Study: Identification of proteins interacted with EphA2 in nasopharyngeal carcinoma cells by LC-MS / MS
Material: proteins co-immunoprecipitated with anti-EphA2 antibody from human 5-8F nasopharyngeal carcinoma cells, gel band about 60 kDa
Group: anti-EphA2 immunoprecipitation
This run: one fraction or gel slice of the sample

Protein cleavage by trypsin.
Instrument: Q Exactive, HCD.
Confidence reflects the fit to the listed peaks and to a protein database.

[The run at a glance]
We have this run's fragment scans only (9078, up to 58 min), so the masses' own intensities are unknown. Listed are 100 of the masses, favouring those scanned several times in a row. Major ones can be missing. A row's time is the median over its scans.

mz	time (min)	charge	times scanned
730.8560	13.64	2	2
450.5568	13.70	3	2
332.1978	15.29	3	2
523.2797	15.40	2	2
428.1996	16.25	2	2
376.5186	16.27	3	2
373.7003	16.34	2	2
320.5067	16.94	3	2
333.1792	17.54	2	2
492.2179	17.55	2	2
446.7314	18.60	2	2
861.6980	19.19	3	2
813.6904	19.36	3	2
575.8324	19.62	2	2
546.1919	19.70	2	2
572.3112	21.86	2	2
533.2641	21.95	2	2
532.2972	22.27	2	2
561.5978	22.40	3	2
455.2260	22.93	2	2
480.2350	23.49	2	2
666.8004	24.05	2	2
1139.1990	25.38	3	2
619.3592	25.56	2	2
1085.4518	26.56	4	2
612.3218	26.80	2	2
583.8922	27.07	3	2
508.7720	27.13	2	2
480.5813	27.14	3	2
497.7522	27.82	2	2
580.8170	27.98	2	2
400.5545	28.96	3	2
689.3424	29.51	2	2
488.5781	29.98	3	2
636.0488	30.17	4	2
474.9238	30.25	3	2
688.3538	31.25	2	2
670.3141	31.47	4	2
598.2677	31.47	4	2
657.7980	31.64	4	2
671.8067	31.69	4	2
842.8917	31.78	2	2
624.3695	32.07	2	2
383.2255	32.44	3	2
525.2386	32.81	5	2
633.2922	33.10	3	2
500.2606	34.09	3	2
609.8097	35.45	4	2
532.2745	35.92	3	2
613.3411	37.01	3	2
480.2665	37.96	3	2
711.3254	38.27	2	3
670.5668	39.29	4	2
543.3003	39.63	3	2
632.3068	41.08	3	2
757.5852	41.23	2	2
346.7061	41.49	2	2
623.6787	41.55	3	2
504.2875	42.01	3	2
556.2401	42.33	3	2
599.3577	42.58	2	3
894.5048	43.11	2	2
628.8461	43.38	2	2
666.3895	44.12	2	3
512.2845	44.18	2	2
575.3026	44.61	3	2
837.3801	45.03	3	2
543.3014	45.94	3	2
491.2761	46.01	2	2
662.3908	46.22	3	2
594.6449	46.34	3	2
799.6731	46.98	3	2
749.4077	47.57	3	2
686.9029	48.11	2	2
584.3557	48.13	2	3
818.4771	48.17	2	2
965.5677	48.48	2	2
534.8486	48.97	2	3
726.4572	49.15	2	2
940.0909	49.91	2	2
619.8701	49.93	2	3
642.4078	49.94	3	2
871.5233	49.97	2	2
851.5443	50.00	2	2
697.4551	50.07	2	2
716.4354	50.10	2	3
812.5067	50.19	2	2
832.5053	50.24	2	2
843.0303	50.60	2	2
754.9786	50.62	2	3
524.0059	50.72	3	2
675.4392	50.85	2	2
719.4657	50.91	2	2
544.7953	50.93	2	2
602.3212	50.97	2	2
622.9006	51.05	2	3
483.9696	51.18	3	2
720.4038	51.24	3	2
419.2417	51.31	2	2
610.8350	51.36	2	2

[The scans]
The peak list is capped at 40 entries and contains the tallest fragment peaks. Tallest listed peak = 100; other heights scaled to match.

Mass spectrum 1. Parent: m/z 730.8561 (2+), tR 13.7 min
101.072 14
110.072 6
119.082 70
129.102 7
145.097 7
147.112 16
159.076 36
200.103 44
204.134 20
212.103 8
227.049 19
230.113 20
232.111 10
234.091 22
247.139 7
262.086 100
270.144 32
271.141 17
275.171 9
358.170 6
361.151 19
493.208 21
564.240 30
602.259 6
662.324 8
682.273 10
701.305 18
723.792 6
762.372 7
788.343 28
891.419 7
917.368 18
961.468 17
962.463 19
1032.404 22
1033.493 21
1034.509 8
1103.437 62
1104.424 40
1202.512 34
Ion assignments: 147.11 y1 +K, 204.13 y2 +G, 275.17 y3 +A, 762.37 y8, 961.47 y10 +AQ, 159.08 b2 +SA, 230.11 b3 +A, 358.17 b4 +Q, 129.10 y1-18, 212.10 b3-18, 101.07 imm. Q, 962.46 y10 iso1
Likeliest peptide: SAAQAAAQTNSNAAGK
Match probability: 0.99
Protein: SERPINE1 mRNA-binding protein 1 (SERBP1, Q8NC51)

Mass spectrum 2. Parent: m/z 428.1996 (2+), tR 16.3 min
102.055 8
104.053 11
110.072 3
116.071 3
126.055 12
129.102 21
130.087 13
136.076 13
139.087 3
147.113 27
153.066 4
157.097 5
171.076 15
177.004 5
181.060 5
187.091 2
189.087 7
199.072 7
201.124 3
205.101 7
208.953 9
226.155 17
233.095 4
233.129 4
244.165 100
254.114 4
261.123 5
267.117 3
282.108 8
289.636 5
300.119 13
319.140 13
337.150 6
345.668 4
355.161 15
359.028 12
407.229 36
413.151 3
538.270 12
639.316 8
Ion assignments: 147.11 y1 +K, 244.17 y2 +P, 407.23 y3 +Y, 538.27 y4 +M, 639.32 y5 +T, 129.10 y1-18, 130.09 y1-17, 226.16 y2-18, 261.12 y4-17^2+, 355.16 y6-17^2+, 199.07 b2-18, 300.12 b3-18, 102.06 a1, 189.09 a2, 205.10 int. TM-28, 233.10 int. TM, 104.05 imm. M, 136.08 imm. Y
Likeliest peptide: ESTMYPK
Match probability: 0.99
Protein: Protein RCC2 (RCC2, Q9P258)

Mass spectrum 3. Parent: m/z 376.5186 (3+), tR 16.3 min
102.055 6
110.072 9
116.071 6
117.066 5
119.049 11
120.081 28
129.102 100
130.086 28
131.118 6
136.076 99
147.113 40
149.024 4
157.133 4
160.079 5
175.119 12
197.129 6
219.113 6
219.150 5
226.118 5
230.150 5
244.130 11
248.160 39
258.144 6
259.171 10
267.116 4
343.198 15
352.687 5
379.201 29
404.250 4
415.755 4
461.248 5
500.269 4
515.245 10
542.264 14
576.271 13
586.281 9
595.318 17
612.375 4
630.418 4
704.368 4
Ion assignments: 147.11 y1 +K, 248.16 y2 +T, 379.20 y3 +M, 542.26 y4 +Y, 244.13 b2 +KD, 343.20 b3 +V, 515.25 b5 +DG, 586.28 b6 +A, 129.10 y1-18, 130.09 y1-17, 230.15 y2-18, 116.07 y2-17^2+, 226.12 b2-18, 136.08 imm. Y
Likeliest peptide: KDVDGAYMTK
Match probability: 0.99
Protein: Keratin, type II cytoskeletal 1 (KRT1, P04264) (or a close relative), a common contaminant

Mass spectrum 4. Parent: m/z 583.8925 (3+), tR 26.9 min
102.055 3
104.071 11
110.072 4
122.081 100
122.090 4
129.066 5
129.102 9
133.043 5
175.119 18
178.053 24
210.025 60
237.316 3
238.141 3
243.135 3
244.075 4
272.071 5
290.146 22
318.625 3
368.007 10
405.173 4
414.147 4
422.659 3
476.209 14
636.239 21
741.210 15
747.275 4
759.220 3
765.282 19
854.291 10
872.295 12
Ion assignments: 175.12 y1 +R, 290.15 y2 +D, 405.17 y3 +D, 476.21 y4 +A, 636.24 y5 +C[Carbamidomethyl], 318.63 y5^2+, 765.28 y6 +E, 759.22 b6, 872.30 b7 +L, 747.28 y6-18, 272.07 b2-18, 741.21 b6-18, 854.29 b7-18, 102.06 a1, 110.07 imm. H, 133.04 imm. C(cam)
Likeliest peptide: EC[Carbamidomethyl]C[Carbamidomethyl]HGDLLEC[Carbamidomethyl]ADDR
Match probability: 0.99
Protein: Albumin (ALB, P02769, Bos taurus), a common contaminant

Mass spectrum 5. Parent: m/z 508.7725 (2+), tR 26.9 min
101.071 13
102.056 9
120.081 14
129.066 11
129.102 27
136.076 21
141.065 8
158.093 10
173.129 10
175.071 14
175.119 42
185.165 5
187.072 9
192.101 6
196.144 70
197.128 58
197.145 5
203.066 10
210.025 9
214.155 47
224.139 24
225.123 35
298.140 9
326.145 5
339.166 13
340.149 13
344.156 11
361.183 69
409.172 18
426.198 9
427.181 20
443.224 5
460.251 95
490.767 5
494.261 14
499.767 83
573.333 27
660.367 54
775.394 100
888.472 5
Ion assignments: 175.12 y1 +R, 361.18 y3 +GE, 460.25 y4 +V, 573.33 y5 +I, 660.37 y6 +S, 775.39 y7 +D, 888.47 y8 +L, 158.09 y1-17, 344.16 y3-17, 443.22 y4-17, 224.14 b2-18, 225.12 b2-17, 339.17 b3-18, 340.15 b3-17, 426.20 b4-18, 427.18 b4-17, 101.07 a1, 214.16 a2, 499.77 parent-18^2+, 175.07 int. DS-28, 187.07 int. GE, 203.07 int. DS, 102.06 imm. E
Likeliest peptide: QLDSIVGER
Match probability: 0.99
Protein: Keratin, type II cytoskeletal 6A (KRT6A, P02538) (or a close relative), a common contaminant

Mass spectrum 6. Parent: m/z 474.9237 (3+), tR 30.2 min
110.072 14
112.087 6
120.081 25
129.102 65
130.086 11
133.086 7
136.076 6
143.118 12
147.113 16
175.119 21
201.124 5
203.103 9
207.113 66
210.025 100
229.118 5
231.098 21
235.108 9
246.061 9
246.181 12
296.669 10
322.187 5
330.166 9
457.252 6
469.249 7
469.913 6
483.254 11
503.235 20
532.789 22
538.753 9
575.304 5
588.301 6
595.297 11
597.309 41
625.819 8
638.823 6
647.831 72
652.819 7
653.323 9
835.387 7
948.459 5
Ion assignments: 175.12 y1 +R, 296.67 y4^2+ +NFR, 483.25 y7^2+ +LME, 532.79 y8^2+ +V, 597.31 y9^2+ +E, 647.83 y10^2+ +T, 575.30 y4-17, 835.39 y6-17, 588.30 y9-18^2+, 638.82 y10-18^2+, 469.25 parent-17^3+, 330.17 int. TEV, 112.09 imm. R-17, 120.08 imm. F
Likeliest peptide: KTEVLMENFRR
Match probability: 0.99
Protein: RuvB-like 1 (RUVBL1, Q9Y265)

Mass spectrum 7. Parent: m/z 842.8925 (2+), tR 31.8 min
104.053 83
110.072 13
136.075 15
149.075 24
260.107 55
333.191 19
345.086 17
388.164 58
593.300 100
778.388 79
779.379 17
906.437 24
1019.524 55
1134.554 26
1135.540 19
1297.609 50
Ion assignments: 333.19 y3 +GTR, 593.30 y5 +PY, 778.39 y7 +GQ, 906.44 y8 +Q, 1019.52 y9 +L, 1134.55 y10 +D, 1297.61 y11 +Y, 260.11 b2 +MQ, 388.16 b3 +Q, 104.05 imm. M, 136.08 imm. Y
Likeliest peptide: MQQYDLQGQPYGTR
Match probability: 0.99
Protein: BOS complex subunit NCLN (NCLN, Q969V3)

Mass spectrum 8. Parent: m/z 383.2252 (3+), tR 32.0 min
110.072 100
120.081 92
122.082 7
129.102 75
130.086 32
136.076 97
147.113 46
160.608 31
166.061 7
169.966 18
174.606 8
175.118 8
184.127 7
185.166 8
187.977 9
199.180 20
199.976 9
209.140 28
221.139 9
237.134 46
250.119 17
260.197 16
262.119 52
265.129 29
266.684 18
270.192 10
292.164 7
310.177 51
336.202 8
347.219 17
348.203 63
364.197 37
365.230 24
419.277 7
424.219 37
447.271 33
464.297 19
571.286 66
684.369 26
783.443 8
Ion assignments: 147.11 y1 +K, 310.18 y2 +Y, 424.22 y3 +N, 571.29 y4 +F, 684.37 y5 +I, 783.44 y6 +V, 365.23 b3 +KVH, 464.30 b4 +V, 129.10 y1-18, 130.09 y1-17, 292.16 y2-18, 347.22 b3-18, 348.20 b3-17, 174.61 b3-17^2+, 447.27 b4-17, 209.14 int. VH-28, 237.13 int. VH, 262.12 int. FN, 336.20 int. VHV, 110.07 imm. H, 120.08 imm. F, 136.08 imm. Y
Likeliest peptide: KVHVIFNYK
Match probability: 0.99
Protein: Calreticulin (CALR, P27797)

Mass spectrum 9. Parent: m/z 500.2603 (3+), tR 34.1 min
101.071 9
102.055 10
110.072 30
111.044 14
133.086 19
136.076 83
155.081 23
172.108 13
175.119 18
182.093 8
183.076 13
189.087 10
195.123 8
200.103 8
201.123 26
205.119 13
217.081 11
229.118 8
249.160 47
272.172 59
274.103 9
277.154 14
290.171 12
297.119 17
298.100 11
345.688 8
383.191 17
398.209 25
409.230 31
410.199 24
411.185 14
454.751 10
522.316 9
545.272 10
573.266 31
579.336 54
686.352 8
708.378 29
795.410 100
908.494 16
Ion assignments: 175.12 y1 +R, 272.17 y2 +P, 409.23 y3 +H, 205.12 y3^2+, 522.32 y4 +L, 579.34 y5 +G, 290.17 y5^2+, 708.38 y6 +E, 795.41 y7 +S, 398.21 y7^2+, 908.49 y8 +I, 454.75 y8^2+, 200.10 b2 +QA, 345.69 y6-18^2+, 182.09 b2-18, 183.08 b2-17, 297.12 b3-18, 298.10 b3-17, 410.20 b4-18, 411.19 b4-17, 573.27 b5-18, 686.35 b6-18, 101.07 a1, 172.11 a2, 189.09 int. SE-28, 201.12 int. IS, 217.08 int. SE, 229.12 int. DL, 249.16 int. LY-28, 274.10 int. SEG, 277.15 int. LY, 102.06 imm. E, 110.07 imm. H, 136.08 imm. Y
Likeliest peptide: QADLYISEGLHPR
Match probability: 0.99
Protein: T-complex protein 1 subunit zeta (CCT6A, P40227) (or a close relative)

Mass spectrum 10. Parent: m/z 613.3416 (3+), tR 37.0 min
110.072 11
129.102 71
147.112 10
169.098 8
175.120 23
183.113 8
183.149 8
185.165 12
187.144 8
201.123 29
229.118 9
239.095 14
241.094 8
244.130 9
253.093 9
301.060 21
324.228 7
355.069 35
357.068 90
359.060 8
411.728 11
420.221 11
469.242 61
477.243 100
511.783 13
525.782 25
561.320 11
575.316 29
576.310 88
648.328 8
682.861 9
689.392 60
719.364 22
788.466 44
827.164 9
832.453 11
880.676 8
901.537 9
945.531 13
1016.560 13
Ion assignments: 175.12 y1 +R, 420.22 y4 +GST, 477.24 y5 +G, 576.31 y6 +V, 689.39 y7 +L, 788.47 y8 +V, 901.54 y9 +I, 1016.56 y10 +D, 229.12 b2 +LD, 411.73 b7^2+, 469.24 b8^2+ +D, 525.78 b9^2+ +I, 575.32 b10^2+ +V, 832.45 b16^2+, 201.12 a2, 244.13 int. DK, 253.09 int. HD, 110.07 imm. H
Likeliest peptide: LDKSQIHDIVLVGGSTR
Match probability: 0.99
Protein: Heat shock cognate 71 kDa protein (HSPA8, P11142)

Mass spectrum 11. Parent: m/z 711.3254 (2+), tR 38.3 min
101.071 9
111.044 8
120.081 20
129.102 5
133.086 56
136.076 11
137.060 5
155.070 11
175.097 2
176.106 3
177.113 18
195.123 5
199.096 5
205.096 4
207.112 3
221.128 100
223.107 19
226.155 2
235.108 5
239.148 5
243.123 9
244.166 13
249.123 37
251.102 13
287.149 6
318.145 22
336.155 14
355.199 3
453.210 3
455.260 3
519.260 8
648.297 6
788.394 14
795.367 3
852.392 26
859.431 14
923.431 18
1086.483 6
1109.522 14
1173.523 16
Ion assignments: 244.17 y2 +PK, 519.26 y4 +M[Oxidation]Q, 648.30 y5 +E, 795.37 y6 +F, 852.39 y7 +G, 923.43 y8 +A, 1086.48 y9 +Y, 1173.52 y10 +S, 249.12 b2 +TF, 336.16 b3 +S, 129.10 y1-18, 226.16 y2-18, 355.20 y3-17, 455.26 y4-64, 788.39 y7-64, 859.43 y8-64, 453.21 y8-18^2+, 1109.52 y10-64, 318.15 b3-18, 221.13 a2, 205.10 int. GF, 207.11 int. FS-28, 223.11 int. SY-28, 235.11 int. FS, 251.10 int. SY, 101.07 imm. Q, 120.08 imm. F, 136.08 imm. Y
Likeliest peptide: TFSYAGFEM[Oxidation]QPK
Match probability: 0.99
Protein: T-complex protein 1 subunit eta (CCT7, Q99832)

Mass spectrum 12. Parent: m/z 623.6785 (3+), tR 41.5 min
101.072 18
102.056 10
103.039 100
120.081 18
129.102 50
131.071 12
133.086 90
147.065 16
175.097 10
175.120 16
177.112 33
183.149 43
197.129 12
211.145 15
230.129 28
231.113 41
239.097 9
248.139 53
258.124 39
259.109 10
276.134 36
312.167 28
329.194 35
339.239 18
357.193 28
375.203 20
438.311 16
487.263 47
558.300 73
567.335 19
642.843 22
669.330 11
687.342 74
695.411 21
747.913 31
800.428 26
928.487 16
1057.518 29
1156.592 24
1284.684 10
Ion assignments: 175.12 y1 +R, 329.19 y3 +PG, 487.26 y5 +GT, 558.30 y6 +A, 687.34 y7 +E, 800.43 y8 +I, 928.49 y9 +Q, 1057.52 y10 +E, 1156.59 y11 +V, 1284.68 y12 +K, 642.84 y12^2+, 747.91 y14^2+ +PI, 276.13 b2 +QF, 375.20 b3 +V, 312.17 y3-17, 669.33 y7-18, 258.12 b2-18, 259.11 b2-17, 357.19 b3-18, 567.34 b5-18, 101.07 a1, 248.14 a2, 183.15 int. PI-28, 197.13 int. VP, 211.15 int. PI, 339.24 int. PIK, 438.31 int. VPIK, 695.41 int. PIKVEQ, 102.06 imm. E, 120.08 imm. F
Likeliest peptide: QFVPIKVEQIEAGTPGR
Match probability: 0.99
Protein: Thioredoxin reductase 1, cytoplasmic (TXNRD1, Q16881)

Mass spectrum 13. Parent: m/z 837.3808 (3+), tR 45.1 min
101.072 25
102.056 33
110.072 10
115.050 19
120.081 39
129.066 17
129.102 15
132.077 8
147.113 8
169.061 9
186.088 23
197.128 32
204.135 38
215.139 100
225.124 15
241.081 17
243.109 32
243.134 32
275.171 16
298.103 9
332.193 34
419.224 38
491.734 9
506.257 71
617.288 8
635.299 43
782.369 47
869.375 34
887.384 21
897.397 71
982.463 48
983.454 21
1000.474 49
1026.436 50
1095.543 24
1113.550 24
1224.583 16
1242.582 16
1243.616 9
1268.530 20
Ion assignments: 147.11 y1 +K, 204.14 y2 +G, 275.17 y3 +A, 332.19 y4 +G, 419.22 y5 +S, 506.26 y6 +S, 635.30 y7 +E, 782.37 y8 +F, 897.40 y9 +D, 1026.44 y10 +E, 1268.53 y13 +GGQ, 243.13 b2 +EI, 887.38 b7, 1000.47 b8 +L, 1113.55 b9 +L, 129.10 y1-18, 617.29 y7-18, 225.12 b2-18, 869.38 b7-18, 982.46 b8-18, 983.45 b8-17, 491.73 b8-18^2+, 1095.54 b9-18, 1224.58 b10-18, 102.06 a1, 215.14 a2, 115.05 int. GG, 129.07 int. GA, 186.09 int. GQ, 243.11 int. GGQ, 101.07 imm. Q, 110.07 imm. H, 120.08 imm. F
Likeliest peptide: EIETYHNLLEGGQEDFESSGAGK
Match probability: 0.99
Protein: Keratin, type I cytoskeletal 9 (KRT9, P35527) (or a close relative), a common contaminant

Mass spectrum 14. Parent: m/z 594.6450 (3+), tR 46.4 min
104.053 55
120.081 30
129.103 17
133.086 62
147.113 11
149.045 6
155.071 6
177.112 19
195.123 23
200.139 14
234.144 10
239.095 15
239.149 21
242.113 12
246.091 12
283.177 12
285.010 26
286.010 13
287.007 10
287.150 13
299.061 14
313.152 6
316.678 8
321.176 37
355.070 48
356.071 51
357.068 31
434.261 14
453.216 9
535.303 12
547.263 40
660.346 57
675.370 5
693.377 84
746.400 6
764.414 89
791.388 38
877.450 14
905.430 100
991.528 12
Ion assignments: 147.11 y1 +K, 234.14 y2 +S, 321.18 y3 +S, 434.26 y4 +L, 535.30 y5 +T, 693.38 y7 +GT, 764.41 y8 +A, 547.26 b4, 660.35 b5 +L, 791.39 b6 +M, 905.43 b7 +N, 453.22 b7^2+, 129.10 y1-18, 675.37 y7-18, 746.40 y8-18, 287.15 b2-17, 246.09 int. MN, 104.05 imm. M, 120.08 imm. F
Likeliest peptide: FRQDLMNIAGTTLSSK
Match probability: 0.99
Protein: T-complex protein 1 subunit beta (CCT2, P78371)

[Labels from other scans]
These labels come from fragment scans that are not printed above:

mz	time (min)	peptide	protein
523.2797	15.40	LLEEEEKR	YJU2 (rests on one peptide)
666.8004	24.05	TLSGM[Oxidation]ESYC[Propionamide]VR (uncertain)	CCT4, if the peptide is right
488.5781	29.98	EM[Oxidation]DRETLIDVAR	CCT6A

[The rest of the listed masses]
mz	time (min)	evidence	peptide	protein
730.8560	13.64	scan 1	SAAQAAAQTNSNAAGK	SERBP1
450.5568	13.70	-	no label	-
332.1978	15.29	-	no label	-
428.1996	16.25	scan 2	ESTMYPK	RCC2
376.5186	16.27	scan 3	KDVDGAYMTK	KRT1 (or a close relative), a contaminant
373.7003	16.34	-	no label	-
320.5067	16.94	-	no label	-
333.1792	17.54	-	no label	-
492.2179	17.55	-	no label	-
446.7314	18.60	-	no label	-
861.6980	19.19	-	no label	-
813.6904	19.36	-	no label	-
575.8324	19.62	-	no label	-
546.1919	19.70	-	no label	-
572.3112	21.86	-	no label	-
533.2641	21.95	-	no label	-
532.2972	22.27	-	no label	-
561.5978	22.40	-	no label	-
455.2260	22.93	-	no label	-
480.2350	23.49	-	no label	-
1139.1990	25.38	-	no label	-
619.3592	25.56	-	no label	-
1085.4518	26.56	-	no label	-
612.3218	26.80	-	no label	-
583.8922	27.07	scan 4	EC[Carbamidomethyl]C[Carbamidomethyl]HGDLLEC[Carbamidomethyl]ADDR	ALB of Bos taurus, a contaminant
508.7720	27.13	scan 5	QLDSIVGER	KRT6A (or a close relative), a contaminant
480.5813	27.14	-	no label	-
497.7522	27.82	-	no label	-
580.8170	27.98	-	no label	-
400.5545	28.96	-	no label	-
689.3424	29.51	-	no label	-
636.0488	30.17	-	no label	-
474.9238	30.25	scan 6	KTEVLMENFRR	RUVBL1
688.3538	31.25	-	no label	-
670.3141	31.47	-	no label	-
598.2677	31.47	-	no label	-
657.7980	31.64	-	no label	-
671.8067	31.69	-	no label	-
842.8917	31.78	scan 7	MQQYDLQGQPYGTR	NCLN
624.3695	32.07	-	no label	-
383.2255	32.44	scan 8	KVHVIFNYK	CALR
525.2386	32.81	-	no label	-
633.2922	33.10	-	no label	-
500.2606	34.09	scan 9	QADLYISEGLHPR	CCT6A (or a close relative)
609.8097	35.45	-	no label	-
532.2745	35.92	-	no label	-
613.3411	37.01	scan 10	LDKSQIHDIVLVGGSTR	HSPA8
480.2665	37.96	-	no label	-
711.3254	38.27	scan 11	TFSYAGFEM[Oxidation]QPK	CCT7
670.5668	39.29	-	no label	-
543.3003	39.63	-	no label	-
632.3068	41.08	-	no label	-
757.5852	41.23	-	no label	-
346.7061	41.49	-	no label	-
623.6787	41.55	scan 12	QFVPIKVEQIEAGTPGR	TXNRD1
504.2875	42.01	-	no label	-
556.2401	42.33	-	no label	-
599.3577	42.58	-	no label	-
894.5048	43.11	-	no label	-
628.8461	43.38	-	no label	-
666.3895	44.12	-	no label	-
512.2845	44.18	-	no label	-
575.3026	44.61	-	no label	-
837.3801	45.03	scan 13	EIETYHNLLEGGQEDFESSGAGK	KRT9 (or a close relative), a contaminant
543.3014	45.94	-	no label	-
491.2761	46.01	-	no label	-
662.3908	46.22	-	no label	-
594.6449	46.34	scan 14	FRQDLMNIAGTTLSSK	CCT2
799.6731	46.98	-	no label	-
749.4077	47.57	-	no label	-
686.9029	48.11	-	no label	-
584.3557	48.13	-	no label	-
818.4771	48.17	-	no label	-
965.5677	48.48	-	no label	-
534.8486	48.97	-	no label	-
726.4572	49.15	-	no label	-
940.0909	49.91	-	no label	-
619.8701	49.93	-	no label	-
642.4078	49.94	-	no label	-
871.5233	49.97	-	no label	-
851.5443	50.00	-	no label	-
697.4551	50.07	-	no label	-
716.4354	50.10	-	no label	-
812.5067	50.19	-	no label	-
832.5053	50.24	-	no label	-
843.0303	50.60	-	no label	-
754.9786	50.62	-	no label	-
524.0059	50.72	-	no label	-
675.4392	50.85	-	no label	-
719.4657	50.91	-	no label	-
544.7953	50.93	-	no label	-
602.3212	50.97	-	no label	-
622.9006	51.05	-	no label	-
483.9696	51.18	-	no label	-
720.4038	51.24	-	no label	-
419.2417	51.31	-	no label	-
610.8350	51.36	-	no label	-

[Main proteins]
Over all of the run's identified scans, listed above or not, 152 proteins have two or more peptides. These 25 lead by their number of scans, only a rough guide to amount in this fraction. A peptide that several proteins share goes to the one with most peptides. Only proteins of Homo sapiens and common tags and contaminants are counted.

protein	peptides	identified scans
Albumin (ALB, P02769, Bos taurus), a common contaminant	58	90
Keratin, type II cytoskeletal 1 (KRT1, P04264), a common contaminant	32	44
Pyruvate kinase PKM (PKM, P14618)	26	41
Keratin, type I cytoskeletal 10 (KRT10, P13645), a common contaminant	25	35
60 kDa heat shock protein, mitochondrial (HSPD1, P10809)	26	34
T-complex protein 1 subunit eta (CCT7, Q99832)	23	34
T-complex protein 1 subunit delta (CCT4, P50991)	23	32
T-complex protein 1 subunit theta (CCT8, P50990)	24	31
T-complex protein 1 subunit beta (CCT2, P78371)	18	27
Protein disulfide-isomerase A3 (PDIA3, P30101)	19	26
Keratin, type II cytoskeletal 2 epidermal (KRT2, P35908), a common contaminant	22	25
Protein disulfide-isomerase (P4HB, P07237)	18	25
RuvB-like 1 (RUVBL1, Q9Y265)	21	24
Keratin, type I cytoskeletal 9 (KRT9, P35527), a common contaminant	17	23
T-complex protein 1 subunit epsilon (CCT5, P48643)	17	21
T-complex protein 1 subunit alpha (TCP1, P17987)	18	20
T-complex protein 1 subunit zeta (CCT6A, P40227)	14	20
Heat shock cognate 71 kDa protein (HSPA8, P11142)	13	18
Heterogeneous nuclear ribonucleoprotein K (HNRNPK, P61978)	12	18
SERPINE1 mRNA-binding protein 1 (SERBP1, Q8NC51)	12	18
Tyrosine--tRNA ligase, cytoplasmic (YARS1, P54577)	15	17
26S proteasome regulatory subunit 4 (PSMC1, P62191)	15	17
ATP synthase F(1) complex subunit alpha, mitochondrial (ATP5F1A, P25705)	15	17
Pre-mRNA-processing factor 19 (PRPF19, Q9UMS4)	11	16
D-3-phosphoglycerate dehydrogenase (PHGDH, O43175)	13	15